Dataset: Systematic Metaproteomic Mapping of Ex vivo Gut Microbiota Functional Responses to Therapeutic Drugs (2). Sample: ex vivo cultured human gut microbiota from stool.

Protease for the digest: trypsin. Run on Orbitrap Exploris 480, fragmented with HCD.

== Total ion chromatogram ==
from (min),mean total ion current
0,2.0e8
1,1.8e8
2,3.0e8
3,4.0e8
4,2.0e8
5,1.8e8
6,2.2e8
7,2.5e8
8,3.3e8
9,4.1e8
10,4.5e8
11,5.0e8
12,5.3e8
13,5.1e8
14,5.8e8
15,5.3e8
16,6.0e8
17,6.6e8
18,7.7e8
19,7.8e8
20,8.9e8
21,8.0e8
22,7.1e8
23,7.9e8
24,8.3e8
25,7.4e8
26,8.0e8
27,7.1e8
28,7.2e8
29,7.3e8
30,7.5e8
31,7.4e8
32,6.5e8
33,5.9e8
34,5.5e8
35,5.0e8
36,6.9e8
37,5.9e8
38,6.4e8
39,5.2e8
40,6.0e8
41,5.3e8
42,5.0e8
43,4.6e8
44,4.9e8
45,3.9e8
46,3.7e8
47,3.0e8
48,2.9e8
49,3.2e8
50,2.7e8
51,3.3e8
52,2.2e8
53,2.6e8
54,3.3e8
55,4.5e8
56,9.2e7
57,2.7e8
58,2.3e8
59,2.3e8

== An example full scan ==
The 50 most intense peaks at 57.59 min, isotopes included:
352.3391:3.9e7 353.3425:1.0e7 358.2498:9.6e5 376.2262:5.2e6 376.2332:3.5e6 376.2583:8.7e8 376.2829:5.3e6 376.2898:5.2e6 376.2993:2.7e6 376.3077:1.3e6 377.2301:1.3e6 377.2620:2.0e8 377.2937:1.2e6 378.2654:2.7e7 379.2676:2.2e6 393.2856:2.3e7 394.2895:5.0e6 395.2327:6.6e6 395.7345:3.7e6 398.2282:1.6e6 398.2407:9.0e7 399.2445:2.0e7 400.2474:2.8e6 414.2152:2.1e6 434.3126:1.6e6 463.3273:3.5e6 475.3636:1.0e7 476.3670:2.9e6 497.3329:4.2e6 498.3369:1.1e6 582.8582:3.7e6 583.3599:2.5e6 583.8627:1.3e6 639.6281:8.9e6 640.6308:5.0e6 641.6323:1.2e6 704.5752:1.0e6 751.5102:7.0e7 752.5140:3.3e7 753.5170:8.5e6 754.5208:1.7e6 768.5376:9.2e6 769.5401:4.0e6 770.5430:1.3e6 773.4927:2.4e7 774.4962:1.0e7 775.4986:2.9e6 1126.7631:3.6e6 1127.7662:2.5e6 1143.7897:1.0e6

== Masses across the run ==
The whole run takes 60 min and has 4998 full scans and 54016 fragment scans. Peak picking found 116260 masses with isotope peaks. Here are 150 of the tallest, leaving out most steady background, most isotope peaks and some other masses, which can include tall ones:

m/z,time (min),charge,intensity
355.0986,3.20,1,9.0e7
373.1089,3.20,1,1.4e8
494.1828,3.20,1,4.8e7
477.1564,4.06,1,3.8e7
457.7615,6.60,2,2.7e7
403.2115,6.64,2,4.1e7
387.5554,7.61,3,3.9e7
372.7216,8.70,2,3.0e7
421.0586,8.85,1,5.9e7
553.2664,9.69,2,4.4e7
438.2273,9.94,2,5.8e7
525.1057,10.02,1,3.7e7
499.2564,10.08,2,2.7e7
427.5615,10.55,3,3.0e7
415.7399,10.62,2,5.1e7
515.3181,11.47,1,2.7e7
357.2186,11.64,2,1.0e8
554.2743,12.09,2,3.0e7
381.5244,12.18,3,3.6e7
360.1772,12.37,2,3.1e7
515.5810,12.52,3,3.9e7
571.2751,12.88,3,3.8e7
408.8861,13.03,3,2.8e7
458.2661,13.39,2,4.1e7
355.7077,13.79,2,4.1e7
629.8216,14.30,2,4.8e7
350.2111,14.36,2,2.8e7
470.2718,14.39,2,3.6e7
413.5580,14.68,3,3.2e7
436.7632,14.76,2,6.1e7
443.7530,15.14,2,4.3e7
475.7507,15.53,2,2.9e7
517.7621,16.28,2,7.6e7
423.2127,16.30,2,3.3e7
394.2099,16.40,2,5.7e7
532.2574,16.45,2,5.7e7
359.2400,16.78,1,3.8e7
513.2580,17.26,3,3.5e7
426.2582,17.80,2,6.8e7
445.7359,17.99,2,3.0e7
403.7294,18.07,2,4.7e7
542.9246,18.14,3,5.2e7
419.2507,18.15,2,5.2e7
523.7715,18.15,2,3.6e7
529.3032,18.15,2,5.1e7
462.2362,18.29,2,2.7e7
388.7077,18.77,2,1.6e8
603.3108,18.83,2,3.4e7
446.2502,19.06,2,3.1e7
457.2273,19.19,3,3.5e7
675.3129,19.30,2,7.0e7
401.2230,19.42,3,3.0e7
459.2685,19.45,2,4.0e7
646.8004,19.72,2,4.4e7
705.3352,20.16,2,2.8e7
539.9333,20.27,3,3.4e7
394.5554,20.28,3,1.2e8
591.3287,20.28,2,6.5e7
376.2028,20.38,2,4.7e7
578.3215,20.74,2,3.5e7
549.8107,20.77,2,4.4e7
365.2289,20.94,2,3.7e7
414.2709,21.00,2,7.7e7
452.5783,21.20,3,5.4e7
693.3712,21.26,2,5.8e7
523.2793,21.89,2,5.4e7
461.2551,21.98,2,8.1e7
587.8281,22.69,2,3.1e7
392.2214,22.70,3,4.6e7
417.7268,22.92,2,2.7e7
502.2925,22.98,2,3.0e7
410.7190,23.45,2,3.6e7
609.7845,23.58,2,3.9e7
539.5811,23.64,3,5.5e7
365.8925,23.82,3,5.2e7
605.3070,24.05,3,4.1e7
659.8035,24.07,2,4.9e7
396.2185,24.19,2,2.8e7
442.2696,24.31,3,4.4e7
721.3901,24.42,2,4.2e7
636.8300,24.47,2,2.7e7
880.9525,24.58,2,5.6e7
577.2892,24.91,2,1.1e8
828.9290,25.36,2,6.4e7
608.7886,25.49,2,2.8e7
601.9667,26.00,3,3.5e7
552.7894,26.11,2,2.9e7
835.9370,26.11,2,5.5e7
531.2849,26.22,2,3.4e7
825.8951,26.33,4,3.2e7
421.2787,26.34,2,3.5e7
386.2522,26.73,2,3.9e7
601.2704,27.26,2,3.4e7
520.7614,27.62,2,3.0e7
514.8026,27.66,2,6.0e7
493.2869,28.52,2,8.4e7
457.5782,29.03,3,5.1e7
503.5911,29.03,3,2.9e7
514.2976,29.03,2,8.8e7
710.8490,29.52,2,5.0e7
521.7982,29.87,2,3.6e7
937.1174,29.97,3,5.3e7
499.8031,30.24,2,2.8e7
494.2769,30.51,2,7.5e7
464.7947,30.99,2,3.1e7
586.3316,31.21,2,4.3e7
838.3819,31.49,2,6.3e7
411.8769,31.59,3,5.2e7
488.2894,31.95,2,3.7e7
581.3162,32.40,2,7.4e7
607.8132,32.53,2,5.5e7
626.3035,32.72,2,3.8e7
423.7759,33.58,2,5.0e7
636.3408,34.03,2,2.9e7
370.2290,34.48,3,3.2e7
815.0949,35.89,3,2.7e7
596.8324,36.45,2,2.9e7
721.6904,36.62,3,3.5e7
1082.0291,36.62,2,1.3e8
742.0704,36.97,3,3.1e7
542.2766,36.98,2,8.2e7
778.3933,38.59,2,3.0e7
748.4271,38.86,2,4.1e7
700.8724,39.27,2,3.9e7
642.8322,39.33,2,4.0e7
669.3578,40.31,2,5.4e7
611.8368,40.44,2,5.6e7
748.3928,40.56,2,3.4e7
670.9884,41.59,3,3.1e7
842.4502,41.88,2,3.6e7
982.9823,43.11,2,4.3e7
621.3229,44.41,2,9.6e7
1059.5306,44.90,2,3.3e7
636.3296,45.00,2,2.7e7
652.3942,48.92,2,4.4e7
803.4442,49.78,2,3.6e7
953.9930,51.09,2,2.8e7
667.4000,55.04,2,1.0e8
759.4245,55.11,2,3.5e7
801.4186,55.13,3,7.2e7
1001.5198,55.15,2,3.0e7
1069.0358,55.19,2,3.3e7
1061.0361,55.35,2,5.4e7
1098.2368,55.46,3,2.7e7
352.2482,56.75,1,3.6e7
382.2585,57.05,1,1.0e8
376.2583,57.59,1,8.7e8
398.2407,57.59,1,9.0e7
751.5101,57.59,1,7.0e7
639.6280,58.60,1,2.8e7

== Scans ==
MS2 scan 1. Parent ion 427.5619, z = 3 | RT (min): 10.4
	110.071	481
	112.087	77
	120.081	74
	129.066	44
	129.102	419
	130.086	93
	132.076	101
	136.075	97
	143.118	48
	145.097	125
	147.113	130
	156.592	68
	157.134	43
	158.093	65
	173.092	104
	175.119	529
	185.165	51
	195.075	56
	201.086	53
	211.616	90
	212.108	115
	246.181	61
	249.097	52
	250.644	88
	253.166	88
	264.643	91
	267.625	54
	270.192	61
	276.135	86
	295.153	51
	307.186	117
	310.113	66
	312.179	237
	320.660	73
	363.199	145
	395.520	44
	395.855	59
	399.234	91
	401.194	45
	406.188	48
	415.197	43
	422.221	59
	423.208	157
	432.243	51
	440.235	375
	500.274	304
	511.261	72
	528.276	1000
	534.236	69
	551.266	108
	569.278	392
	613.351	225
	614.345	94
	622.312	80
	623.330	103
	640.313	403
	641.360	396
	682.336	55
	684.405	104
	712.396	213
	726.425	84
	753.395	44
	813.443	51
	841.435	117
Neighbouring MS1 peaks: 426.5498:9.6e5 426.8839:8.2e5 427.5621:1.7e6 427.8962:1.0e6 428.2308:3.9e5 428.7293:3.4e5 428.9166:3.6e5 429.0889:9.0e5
Top candidate: LREEIAEQHR (near certain)
Peak identities:
- 110.071: imm H
- 112.087: imm R-17
- 156.592: y2^2+
- 158.093: y1-17
- 173.092: internal AE-28
- 175.119: y1
- 201.086: internal AE
- 212.108: y3-17^2+
- 253.166: b2-17
- 264.643: b4^2+
- 270.192: b2
- 276.135: y4-18^2+
- 295.153: y2-17
- 312.179: y2
- 320.660: y5^2+
- 399.234: b3
- 423.208: y3-17
- 440.235: y3
- 528.276: b4
- 551.266: y4-18
- 569.278: y4
- 622.312: y5-18
- 640.313: y5
- 641.360: b5
- 684.405: a6
- 712.396: b6
- 753.395: y6
- 813.443: a7
- 841.435: b7

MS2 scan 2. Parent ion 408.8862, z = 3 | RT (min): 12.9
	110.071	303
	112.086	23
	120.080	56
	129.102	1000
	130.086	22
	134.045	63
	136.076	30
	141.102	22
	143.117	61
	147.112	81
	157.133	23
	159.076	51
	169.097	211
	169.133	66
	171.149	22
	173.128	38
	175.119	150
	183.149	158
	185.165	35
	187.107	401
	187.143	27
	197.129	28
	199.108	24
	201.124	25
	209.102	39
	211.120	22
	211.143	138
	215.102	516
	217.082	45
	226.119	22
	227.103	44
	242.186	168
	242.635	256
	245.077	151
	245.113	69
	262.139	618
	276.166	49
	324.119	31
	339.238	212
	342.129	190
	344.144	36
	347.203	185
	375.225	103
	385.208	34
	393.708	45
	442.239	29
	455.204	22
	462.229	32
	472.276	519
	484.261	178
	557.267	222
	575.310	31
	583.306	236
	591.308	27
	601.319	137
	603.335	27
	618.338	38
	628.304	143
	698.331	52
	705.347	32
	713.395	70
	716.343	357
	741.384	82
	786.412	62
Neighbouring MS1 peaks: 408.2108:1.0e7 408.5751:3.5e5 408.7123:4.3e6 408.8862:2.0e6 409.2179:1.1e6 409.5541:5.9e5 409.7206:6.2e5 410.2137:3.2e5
Top candidate: ARVDDALHATR (near certain)
Peak identities:
- 110.071: imm H
- 112.086: imm R-17
- 175.119: y1
- 211.120: b2-17
- 242.635: y4^2+
- 276.166: y2
- 347.203: y3
- 385.208: y10^3+
- 442.239: b4
- 484.261: y4
- 557.267: b5
- 628.304: b6
- 713.395: a7
- 741.384: b7

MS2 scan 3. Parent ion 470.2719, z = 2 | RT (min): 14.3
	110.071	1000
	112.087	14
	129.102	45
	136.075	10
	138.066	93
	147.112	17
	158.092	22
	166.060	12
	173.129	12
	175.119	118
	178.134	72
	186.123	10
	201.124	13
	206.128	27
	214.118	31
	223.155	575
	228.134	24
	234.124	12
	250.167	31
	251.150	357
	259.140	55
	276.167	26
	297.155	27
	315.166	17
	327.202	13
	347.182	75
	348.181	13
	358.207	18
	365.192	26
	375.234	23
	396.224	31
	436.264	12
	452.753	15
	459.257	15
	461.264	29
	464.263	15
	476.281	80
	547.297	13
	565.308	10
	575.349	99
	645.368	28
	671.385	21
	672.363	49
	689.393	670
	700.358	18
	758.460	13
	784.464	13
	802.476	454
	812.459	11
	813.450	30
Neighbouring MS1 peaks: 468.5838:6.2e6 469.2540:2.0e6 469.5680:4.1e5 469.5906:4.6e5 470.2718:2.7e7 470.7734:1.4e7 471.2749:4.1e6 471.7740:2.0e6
Top candidate: HLNVTVTR (near certain)
Peak identities:
- 110.071: imm H
- 112.087: imm R-17
- 158.092: y1-17
- 173.129: internal VT-28
- 175.119: y1
- 186.123: internal NV-28
- 201.124: internal VT
- 214.118: internal NV
- 223.155: a2
- 228.134: internal LN
- 251.150: b2
- 259.140: y2-17
- 276.167: y2
- 297.155: internal NVT-18
- 315.166: internal NVT
- 327.202: internal LNV
- 347.182: b3-18
- 358.207: y3-17
- 365.192: b3
- 375.234: y3
- 436.264: a4
- 459.257: y4-17
- 461.264: precursor-18^2+
- 464.263: b4
- 476.281: y4
- 547.297: b5-18
- 565.308: b5
- 575.349: y5
- 671.385: y6-18
- 672.363: y6-17
- 689.393: y6
- 784.464: y7-18
- 802.476: y7

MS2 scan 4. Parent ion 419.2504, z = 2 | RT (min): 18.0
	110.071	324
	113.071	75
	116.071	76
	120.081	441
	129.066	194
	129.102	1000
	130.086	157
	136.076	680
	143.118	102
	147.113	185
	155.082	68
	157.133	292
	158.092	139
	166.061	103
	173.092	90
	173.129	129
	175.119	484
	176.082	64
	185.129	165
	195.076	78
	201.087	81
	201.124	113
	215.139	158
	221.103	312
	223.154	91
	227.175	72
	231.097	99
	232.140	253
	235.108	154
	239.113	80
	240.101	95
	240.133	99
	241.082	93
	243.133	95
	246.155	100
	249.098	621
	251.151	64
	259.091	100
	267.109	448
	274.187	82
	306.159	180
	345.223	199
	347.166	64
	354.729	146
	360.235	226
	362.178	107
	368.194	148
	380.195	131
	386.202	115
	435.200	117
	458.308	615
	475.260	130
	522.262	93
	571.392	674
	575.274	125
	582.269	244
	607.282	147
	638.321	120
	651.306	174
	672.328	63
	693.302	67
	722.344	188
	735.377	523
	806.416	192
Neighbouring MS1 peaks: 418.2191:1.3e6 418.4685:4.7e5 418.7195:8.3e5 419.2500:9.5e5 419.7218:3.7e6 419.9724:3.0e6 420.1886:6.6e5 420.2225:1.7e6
Top candidate: EHILLGR (near certain)
Peak identities:
- 110.071: imm H
- 158.092: y1-17
- 175.119: y1
- 232.140: y2
- 239.113: a2
- 249.098: b2-18
- 267.109: b2
- 345.223: y3
- 354.729: y6^2+
- 362.178: b3-18
- 380.195: b3
- 458.308: y4
- 571.392: y5

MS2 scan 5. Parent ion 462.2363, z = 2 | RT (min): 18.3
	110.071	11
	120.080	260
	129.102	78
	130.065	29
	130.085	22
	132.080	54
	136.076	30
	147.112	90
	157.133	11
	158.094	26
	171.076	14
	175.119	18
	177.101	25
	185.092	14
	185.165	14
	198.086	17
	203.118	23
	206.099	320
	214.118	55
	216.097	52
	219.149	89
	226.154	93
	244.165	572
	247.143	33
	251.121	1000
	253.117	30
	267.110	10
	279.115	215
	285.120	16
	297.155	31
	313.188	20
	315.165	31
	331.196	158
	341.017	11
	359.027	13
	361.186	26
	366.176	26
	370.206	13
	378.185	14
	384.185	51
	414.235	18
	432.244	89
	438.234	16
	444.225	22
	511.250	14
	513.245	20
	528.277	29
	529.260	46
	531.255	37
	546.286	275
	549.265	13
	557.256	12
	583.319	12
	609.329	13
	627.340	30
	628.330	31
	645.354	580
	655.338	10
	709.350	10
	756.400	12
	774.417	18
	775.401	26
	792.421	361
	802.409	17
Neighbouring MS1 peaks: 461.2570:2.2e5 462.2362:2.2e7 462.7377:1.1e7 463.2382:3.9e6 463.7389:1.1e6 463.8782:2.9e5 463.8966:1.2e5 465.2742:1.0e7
Top candidate: MFVNTSPK (near certain)
Peak identities:
- 120.080: imm F
- 129.102: y1-18
- 130.085: y1-17
- 147.112: y1
- 185.092: internal SP
- 198.086: internal NT-18
- 214.118: internal VN
- 216.097: internal NT
- 219.149: internal FV-28
- 226.154: y2-18
- 244.165: y2
- 247.143: internal FV
- 251.121: a2
- 279.115: b2
- 297.155: internal VNT-18
- 313.188: y3-18
- 315.165: internal VNT
- 331.196: y3
- 361.186: internal FVN
- 378.185: b3
- 414.235: y4-18
- 432.244: y4
- 528.277: y5-18
- 529.260: y5-17
- 546.286: y5
- 627.340: y6-18
- 628.330: y6-17
- 645.354: y6
- 774.417: y7-18
- 775.401: y7-17
- 792.421: y7

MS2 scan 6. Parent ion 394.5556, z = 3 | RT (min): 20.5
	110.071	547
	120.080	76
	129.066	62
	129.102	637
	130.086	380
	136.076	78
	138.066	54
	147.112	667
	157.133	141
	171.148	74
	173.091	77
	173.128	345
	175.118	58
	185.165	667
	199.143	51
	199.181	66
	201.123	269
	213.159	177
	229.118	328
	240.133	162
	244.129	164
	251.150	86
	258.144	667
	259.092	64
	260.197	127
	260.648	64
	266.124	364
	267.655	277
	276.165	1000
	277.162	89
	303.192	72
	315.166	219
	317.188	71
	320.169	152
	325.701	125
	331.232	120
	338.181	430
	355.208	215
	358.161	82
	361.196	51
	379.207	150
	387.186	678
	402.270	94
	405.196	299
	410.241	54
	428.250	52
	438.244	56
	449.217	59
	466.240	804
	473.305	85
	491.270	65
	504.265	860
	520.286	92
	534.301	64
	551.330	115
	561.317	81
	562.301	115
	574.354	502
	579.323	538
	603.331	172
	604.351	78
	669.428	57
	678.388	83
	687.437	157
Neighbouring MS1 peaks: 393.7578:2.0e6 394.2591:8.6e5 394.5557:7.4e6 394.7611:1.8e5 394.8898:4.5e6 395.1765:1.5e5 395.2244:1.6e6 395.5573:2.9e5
Top candidate: SLHQLVVEEK (near certain)
Peak identities:
- 110.071: imm H
- 129.102: y1-18
- 130.086: y1-17
- 147.112: y1
- 171.148: internal VV-28
- 173.128: a2
- 185.165: internal LV-28
- 199.143: internal VV
- 201.123: b2
- 213.159: internal LV
- 229.118: internal VE
- 251.150: internal LH
- 258.144: y2-18
- 259.092: internal EE
- 266.124: internal HQ
- 320.169: b3-18
- 338.181: b3
- 358.161: internal VEE
- 379.207: internal LHQ
- 387.186: y3-18
- 405.196: y3
- 438.244: a4
- 449.217: b4-17
- 466.240: b4
- 491.270: y8^2+
- 504.265: y4
- 551.330: a5
- 561.317: b5-18
- 562.301: b5-17
- 579.323: b5
- 603.331: y5
- 678.388: b6

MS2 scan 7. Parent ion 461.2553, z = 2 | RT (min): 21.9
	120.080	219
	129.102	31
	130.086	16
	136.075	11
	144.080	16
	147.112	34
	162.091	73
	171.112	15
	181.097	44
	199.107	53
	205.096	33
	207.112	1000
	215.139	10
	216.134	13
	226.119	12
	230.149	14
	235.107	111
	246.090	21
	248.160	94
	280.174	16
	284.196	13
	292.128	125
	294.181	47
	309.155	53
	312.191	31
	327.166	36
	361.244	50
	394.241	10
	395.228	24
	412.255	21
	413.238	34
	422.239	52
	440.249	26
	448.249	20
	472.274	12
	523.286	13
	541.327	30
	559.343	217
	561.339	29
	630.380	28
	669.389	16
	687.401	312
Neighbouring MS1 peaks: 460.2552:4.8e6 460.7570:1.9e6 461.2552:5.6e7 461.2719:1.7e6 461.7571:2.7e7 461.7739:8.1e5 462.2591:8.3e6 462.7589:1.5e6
Top candidate: SFGAPTITK (near certain)
Peak identities:
- 120.080: imm F
- 129.102: y1-18
- 130.086: y1-17
- 147.112: y1
- 171.112: internal PT-28
- 181.097: internal PT-18
- 199.107: internal PT
- 205.096: internal FG
- 207.112: a2
- 215.139: internal TI
- 226.119: internal GAP
- 230.149: y2-18
- 235.107: b2
- 248.160: y2
- 280.174: y5^2+
- 292.128: b3
- 294.181: internal PTI-18
- 312.191: internal PTI
- 327.166: internal GAPT
- 361.244: y3
- 413.238: internal PTIT
- 541.327: y5-18
- 559.343: y5
- 630.380: y6
- 669.389: y7-18
- 687.401: y7

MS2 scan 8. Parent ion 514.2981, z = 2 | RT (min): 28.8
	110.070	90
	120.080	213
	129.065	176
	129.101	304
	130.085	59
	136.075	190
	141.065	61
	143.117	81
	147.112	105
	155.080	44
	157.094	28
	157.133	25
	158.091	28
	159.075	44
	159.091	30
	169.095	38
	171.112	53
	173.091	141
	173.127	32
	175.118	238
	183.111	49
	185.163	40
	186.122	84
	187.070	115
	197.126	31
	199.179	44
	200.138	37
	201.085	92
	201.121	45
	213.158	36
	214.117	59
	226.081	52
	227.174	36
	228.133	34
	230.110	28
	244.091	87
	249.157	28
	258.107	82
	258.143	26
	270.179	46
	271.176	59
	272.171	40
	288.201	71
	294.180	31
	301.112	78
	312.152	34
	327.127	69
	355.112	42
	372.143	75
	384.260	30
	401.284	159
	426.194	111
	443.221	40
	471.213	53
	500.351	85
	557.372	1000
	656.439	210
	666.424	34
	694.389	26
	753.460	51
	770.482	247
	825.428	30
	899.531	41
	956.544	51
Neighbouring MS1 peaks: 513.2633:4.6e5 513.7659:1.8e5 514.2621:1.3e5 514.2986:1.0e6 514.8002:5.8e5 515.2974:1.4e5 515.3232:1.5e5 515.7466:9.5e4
Top candidate: AGENVGVLLR (near certain)
Peak identities:
- 129.065: b2
- 129.101: internal VG-28
- 157.094: internal VG
- 158.091: y1-17
- 159.075: internal GE-28
- 175.118: y1
- 185.163: internal VL-28
- 186.122: internal NV-28
- 187.070: internal GE
- 199.179: internal LL-28
- 213.158: internal VL
- 214.117: internal NV
- 226.081: internal EN-18
- 227.174: internal LL
- 230.110: a3
- 244.091: internal EN
- 258.107: b3
- 270.179: internal GVL
- 271.176: y2-17
- 288.201: y2
- 301.112: internal GEN
- 384.260: y3-17
- 401.284: y3
- 443.221: a5
- 471.213: b5
- 500.351: y4
- 557.372: y5
- 656.439: y6
- 753.460: y7-17
- 770.482: y7
- 899.531: y8
- 956.544: y9

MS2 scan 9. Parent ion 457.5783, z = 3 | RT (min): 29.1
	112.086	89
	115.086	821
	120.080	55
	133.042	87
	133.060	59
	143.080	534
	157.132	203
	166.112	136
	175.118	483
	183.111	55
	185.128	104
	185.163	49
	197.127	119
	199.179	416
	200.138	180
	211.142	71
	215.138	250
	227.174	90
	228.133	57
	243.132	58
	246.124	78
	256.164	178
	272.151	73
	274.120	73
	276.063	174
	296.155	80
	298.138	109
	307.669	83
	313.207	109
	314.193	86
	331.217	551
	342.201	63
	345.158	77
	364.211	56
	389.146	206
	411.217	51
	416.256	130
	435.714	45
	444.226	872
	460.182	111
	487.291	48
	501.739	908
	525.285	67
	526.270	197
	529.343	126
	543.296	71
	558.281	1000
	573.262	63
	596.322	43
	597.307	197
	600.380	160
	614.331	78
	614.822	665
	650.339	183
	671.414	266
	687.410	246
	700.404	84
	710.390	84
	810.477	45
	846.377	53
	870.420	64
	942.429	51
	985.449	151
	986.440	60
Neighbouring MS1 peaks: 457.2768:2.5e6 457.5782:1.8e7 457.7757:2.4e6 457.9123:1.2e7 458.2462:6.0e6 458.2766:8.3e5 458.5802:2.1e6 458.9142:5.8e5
Top candidate: AALIDC(cam)LAPDRR (near certain)
Peak identities:
- 112.086: imm R-17
- 115.086: a2
- 133.042: imm C(cam)
- 143.080: b2
- 157.132: internal AL-28
- 166.112: y2^2+
- 175.118: y1
- 185.128: internal AL
- 199.179: internal LI-28
- 227.174: internal LI
- 246.124: internal C(cam)L-28
- 256.164: b3
- 272.151: y4^2+
- 274.120: internal C(cam)L
- 276.063: internal DC(cam)
- 307.669: y5^2+
- 313.207: y2-18
- 314.193: y2-17
- 331.217: y2
- 342.201: internal LID
- 345.158: internal C(cam)LA
- 364.211: y6^2+
- 389.146: internal IDC(cam)
- 435.714: y7-17^2+
- 444.226: y7^2+
- 460.182: internal DC(cam)LA
- 501.739: y8^2+
- 525.285: y4-18
- 526.270: y4-17
- 543.296: y4
- 558.281: y9^2+
- 596.322: y5-18
- 597.307: y5-17
- 614.331: y5
- 614.822: y10^2+
- 650.339: y11^2+
- 710.390: y6-17
- 870.420: y7-17
- 985.449: y8-17

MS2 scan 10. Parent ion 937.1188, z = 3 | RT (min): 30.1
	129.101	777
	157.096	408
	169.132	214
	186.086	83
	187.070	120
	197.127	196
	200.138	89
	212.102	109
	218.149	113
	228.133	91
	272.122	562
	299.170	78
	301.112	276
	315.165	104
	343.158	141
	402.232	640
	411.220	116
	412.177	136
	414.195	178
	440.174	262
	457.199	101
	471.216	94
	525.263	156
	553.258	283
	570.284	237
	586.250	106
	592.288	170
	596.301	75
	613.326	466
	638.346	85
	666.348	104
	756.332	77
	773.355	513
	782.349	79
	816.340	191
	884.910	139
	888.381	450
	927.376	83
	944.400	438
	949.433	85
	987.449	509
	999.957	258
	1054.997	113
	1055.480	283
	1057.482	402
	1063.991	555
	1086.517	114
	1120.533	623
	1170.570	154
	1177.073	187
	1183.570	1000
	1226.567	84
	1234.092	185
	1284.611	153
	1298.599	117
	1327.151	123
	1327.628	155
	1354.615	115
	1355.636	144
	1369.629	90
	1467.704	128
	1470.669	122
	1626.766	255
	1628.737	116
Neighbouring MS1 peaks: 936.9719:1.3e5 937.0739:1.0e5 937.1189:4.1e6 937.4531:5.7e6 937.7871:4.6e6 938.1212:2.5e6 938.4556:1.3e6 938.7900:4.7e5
Top candidate: GVDANLIQTEGRGEADPVVDC(cam)PNPSAK (near certain)
Peak identities:
- 129.101: a2
- 157.096: b2
- 169.132: internal PV-28
- 186.086: internal AN
- 187.070: internal DA
- 197.127: internal PV
- 200.138: y2-18
- 212.102: internal PN
- 218.149: y2
- 228.133: internal NL
- 272.122: b3
- 299.170: internal ANL
- 301.112: internal DAN
- 315.165: a4
- 343.158: b4
- 402.232: y4
- 411.220: internal DPVV
- 414.195: internal DANL
- 440.174: b5-17
- 457.199: b5
- 553.258: b6-17
- 570.284: b6
- 592.288: y11^2+
- 596.301: y6-17
- 613.326: y6
- 666.348: b7-17
- 756.332: y7-17
- 773.355: y7
- 884.910: y17^2+
- 888.381: y8
- 949.433: y18^2+
- 987.449: y9
- 999.957: y19^2+
- 1055.480: y20-17^2+
- 1063.991: y20^2+
- 1086.517: y10
- 1120.533: y21^2+
- 1177.073: y22^2+
- 1183.570: y11
- 1234.092: y23^2+
- 1298.599: y12
- 1369.629: y13
- 1626.766: b16

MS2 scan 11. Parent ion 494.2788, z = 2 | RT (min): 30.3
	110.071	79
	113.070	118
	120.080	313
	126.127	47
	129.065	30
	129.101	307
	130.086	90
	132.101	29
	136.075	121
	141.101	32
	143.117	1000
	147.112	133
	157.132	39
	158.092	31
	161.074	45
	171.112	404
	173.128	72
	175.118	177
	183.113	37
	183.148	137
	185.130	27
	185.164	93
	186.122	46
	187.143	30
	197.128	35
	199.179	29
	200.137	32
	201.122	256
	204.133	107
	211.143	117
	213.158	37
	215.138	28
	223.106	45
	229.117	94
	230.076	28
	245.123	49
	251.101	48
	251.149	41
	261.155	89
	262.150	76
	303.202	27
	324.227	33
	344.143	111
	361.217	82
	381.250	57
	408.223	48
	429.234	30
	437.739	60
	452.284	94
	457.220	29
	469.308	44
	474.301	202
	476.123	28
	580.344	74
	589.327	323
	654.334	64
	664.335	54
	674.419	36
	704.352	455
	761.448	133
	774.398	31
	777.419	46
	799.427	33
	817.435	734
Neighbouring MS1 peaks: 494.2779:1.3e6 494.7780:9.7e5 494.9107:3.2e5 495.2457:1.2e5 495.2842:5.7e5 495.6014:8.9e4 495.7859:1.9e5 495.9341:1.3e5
Top candidate: AVLDDLVSR (near certain)
Peak identities:
- 143.117: a2
- 158.092: y1-17
- 171.112: b2
- 175.118: y1
- 185.164: internal VL-28
- 201.122: internal LD-28
- 213.158: internal VL
- 229.117: internal LD
- 245.123: y2-17
- 262.150: y2
- 344.143: internal LDD
- 361.217: y3
- 474.301: y4
- 589.327: y5
- 704.352: y6
- 799.427: y7-18
- 817.435: y7

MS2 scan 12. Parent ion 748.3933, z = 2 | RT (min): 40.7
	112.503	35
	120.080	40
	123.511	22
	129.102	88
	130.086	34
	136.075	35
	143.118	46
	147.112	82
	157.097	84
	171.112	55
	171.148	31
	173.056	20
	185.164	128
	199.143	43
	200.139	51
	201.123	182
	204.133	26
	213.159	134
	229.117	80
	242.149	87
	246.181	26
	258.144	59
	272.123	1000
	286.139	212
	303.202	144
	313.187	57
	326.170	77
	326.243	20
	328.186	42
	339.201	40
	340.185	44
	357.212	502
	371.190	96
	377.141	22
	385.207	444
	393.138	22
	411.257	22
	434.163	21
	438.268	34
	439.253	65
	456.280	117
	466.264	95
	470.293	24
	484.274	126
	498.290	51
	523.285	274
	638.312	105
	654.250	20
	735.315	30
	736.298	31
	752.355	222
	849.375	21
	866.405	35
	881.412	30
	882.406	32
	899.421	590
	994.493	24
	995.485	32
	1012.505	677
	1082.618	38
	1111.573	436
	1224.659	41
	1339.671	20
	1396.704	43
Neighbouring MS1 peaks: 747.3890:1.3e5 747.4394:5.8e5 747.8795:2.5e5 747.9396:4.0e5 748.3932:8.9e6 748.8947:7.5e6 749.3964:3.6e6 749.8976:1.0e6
Top candidate: VGDIVIFNDGYGVK (near certain)
Peak identities:
- 120.080: imm F
- 129.102: a2
- 130.086: y1-17
- 136.075: imm Y
- 147.112: y1
- 157.097: b2
- 173.056: internal GD
- 185.164: internal IV-28
- 201.123: internal DI-28
- 213.159: internal IV
- 229.117: internal DI
- 246.181: y2
- 272.123: b3
- 286.139: internal GDI
- 303.202: y3
- 326.243: internal IVI
- 328.186: internal DIV
- 357.212: a4
- 377.141: internal FND
- 385.207: b4
- 393.138: internal DGYG
- 434.163: internal FNDG
- 456.280: a5
- 466.264: y4
- 484.274: b5
- 523.285: y5
- 638.312: y6
- 752.355: y7
- 881.412: y8-18
- 899.421: y8
- 994.493: y9-18
- 995.485: y9-17
- 1012.505: y9
- 1111.573: y10
- 1224.659: y11
- 1396.704: y13

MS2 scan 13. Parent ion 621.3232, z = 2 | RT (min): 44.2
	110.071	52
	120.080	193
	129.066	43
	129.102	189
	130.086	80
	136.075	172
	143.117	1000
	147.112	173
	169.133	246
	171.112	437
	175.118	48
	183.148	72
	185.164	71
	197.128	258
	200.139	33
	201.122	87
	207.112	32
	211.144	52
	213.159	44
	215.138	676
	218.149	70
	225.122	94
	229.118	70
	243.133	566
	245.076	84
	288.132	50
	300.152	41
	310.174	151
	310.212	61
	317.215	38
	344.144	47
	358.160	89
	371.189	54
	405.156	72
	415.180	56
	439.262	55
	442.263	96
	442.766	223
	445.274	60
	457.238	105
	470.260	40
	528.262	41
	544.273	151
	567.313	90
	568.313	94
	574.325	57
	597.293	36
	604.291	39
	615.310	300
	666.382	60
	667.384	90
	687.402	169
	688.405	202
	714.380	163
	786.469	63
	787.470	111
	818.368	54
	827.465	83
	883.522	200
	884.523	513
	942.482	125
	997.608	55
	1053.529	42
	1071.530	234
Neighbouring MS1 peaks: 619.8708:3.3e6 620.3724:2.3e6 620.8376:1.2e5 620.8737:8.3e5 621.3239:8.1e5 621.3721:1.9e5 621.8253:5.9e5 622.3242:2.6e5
Top candidate: AVEDLVASFYK (near certain)
Peak identities:
- 120.080: imm F
- 129.102: y1-18
- 130.086: y1-17
- 136.075: imm Y
- 143.117: a2
- 147.112: y1
- 171.112: b2
- 300.152: b3
- 310.174: y2
- 344.144: internal VED
- 358.160: internal EDL
- 415.180: b4
- 457.238: y3
- 528.262: b5
- 544.273: y4
- 615.310: y5
- 714.380: y6
- 827.465: y7
- 942.482: y8
- 1053.529: y9-18
- 1071.530: y9
Looks chimeric with: ELLPVLEQVAK, charge 2, m/z 619.87; its peaks: y2 218.149, b2 243.133, y3 317.215, y4 445.274, y6 687.402, y7 786.469, y8 883.522

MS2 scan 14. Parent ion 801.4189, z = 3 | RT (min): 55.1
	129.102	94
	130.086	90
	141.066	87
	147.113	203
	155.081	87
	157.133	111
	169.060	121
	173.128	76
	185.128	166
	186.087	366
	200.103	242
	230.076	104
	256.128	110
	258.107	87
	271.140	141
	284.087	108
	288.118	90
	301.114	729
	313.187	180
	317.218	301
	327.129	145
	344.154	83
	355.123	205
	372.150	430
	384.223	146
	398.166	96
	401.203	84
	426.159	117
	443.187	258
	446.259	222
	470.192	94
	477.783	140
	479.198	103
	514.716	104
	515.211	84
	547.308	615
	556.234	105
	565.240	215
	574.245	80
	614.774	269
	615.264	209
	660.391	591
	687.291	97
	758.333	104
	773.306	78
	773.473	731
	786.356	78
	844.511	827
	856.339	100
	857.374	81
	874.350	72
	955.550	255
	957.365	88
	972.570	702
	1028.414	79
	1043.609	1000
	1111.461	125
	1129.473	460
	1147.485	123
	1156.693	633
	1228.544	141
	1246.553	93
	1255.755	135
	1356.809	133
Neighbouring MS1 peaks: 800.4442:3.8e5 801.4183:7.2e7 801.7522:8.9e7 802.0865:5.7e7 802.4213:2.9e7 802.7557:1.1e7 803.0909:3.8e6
Top candidate: ANDAAGDGTTTATVLAQAIITEGLK (near certain)
Peak identities:
- 129.102: y1-18
- 130.086: y1-17
- 147.113: y1
- 157.133: internal LA-28
- 169.060: b2-17
- 185.128: internal LA
- 186.087: b2
- 200.103: internal AQ
- 230.076: internal ND
- 258.107: internal DAA
- 271.140: internal AQA
- 284.087: b3-17
- 288.118: internal TEG
- 301.114: b3
- 313.187: internal LAQ
- 317.218: y3
- 344.154: a4
- 355.123: b4-17
- 372.150: b4
- 384.223: internal LAQA
- 401.203: internal ITEG
- 426.159: b5-17
- 443.187: b5
- 446.259: y4
- 477.783: y9-18^2+
- 547.308: y5
- 660.391: y6
- 773.306: b9
- 773.473: y7
- 844.511: y8
- 856.339: b10-18
- 874.350: b10
- 955.550: y9-17
- 972.570: y9
- 1043.609: y10
- 1129.473: b13-18
- 1147.485: b13
- 1156.693: y11
- 1228.544: b14-18
- 1246.553: b14
- 1255.755: y12
- 1356.809: y13

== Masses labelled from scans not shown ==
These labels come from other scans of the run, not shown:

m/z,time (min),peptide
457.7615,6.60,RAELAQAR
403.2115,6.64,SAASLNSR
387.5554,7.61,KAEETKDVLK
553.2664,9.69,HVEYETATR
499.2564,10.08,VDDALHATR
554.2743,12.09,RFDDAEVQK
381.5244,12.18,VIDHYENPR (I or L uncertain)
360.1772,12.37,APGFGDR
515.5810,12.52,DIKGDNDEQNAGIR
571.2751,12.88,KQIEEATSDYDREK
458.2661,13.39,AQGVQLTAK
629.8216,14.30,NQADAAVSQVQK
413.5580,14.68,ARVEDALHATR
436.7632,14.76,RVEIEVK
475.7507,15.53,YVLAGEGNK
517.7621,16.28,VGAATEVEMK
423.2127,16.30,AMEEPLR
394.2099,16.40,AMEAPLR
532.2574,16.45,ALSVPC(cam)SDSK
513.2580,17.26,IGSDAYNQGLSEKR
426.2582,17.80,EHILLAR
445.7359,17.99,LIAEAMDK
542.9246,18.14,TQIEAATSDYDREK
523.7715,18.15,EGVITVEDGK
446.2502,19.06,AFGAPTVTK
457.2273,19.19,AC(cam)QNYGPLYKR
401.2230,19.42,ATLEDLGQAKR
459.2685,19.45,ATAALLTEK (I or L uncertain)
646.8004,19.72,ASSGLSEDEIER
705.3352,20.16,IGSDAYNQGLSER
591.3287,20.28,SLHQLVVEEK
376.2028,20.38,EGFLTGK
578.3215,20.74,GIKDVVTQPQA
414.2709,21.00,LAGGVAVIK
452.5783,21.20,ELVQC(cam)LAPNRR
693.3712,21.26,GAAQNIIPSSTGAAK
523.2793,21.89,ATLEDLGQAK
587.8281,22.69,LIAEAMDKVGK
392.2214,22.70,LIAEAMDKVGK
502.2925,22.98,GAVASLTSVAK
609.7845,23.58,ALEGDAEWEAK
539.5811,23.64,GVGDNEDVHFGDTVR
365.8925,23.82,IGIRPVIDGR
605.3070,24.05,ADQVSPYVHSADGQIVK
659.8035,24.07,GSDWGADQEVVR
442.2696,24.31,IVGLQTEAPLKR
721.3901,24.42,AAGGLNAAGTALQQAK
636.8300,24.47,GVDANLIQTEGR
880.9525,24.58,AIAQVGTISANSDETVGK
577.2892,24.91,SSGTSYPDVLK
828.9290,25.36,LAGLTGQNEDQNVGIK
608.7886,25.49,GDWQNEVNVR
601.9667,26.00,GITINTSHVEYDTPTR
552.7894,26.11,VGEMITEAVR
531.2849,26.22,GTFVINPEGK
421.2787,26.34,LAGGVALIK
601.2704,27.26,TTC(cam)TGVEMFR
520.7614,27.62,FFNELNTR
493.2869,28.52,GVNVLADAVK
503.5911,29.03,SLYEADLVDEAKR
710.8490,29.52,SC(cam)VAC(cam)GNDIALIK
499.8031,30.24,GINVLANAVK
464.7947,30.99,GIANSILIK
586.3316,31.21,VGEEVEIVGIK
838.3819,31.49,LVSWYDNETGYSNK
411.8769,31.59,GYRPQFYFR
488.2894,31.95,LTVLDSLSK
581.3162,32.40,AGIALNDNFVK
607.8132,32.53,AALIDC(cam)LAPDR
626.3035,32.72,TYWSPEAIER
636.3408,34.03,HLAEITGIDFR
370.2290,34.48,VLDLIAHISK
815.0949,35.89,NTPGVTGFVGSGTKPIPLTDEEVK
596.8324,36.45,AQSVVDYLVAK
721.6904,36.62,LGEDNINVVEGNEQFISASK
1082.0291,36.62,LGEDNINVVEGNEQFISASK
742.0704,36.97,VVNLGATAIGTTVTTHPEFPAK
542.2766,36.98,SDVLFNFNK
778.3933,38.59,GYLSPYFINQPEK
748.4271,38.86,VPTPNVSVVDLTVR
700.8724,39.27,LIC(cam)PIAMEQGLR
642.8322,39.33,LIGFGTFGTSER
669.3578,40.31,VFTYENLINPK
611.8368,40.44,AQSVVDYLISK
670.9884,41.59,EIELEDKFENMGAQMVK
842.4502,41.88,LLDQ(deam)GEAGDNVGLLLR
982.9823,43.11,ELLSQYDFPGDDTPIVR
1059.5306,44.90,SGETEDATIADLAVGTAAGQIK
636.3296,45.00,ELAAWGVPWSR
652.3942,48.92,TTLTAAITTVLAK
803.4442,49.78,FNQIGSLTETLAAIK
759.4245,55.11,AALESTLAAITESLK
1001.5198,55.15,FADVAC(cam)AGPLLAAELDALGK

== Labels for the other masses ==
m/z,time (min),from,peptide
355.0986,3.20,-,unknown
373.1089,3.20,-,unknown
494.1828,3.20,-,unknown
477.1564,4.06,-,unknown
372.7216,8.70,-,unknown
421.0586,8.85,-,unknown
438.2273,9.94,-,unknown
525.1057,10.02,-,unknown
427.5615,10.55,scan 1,LREEIAEQHR
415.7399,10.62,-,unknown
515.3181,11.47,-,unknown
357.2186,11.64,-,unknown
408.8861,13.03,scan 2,ARVDDALHATR
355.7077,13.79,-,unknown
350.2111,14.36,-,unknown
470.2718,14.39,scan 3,HLNVTVTR
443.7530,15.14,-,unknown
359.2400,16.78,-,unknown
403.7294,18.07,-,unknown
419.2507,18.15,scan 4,EHILLGR
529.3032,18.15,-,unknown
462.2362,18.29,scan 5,MFVNTSPK
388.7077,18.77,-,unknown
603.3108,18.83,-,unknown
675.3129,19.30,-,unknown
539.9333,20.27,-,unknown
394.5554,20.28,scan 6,SLHQLVVEEK
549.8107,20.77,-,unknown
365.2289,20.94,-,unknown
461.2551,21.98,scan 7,SFGAPTITK
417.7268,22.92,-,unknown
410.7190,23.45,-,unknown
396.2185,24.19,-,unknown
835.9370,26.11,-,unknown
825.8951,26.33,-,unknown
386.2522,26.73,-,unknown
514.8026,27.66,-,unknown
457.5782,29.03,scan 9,AALIDC(cam)LAPDRR
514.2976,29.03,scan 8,AGENVGVLLR
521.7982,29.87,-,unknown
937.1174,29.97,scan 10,GVDANLIQTEGRGEADPVVDC(cam)PNPSAK
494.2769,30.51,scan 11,AVLDDLVSR
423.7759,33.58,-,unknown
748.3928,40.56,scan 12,VGDIVIFNDGYGVK
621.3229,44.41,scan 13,AVEDLVASFYK
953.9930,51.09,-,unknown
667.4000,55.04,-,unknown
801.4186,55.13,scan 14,ANDAAGDGTTTATVLAQAIITEGLK
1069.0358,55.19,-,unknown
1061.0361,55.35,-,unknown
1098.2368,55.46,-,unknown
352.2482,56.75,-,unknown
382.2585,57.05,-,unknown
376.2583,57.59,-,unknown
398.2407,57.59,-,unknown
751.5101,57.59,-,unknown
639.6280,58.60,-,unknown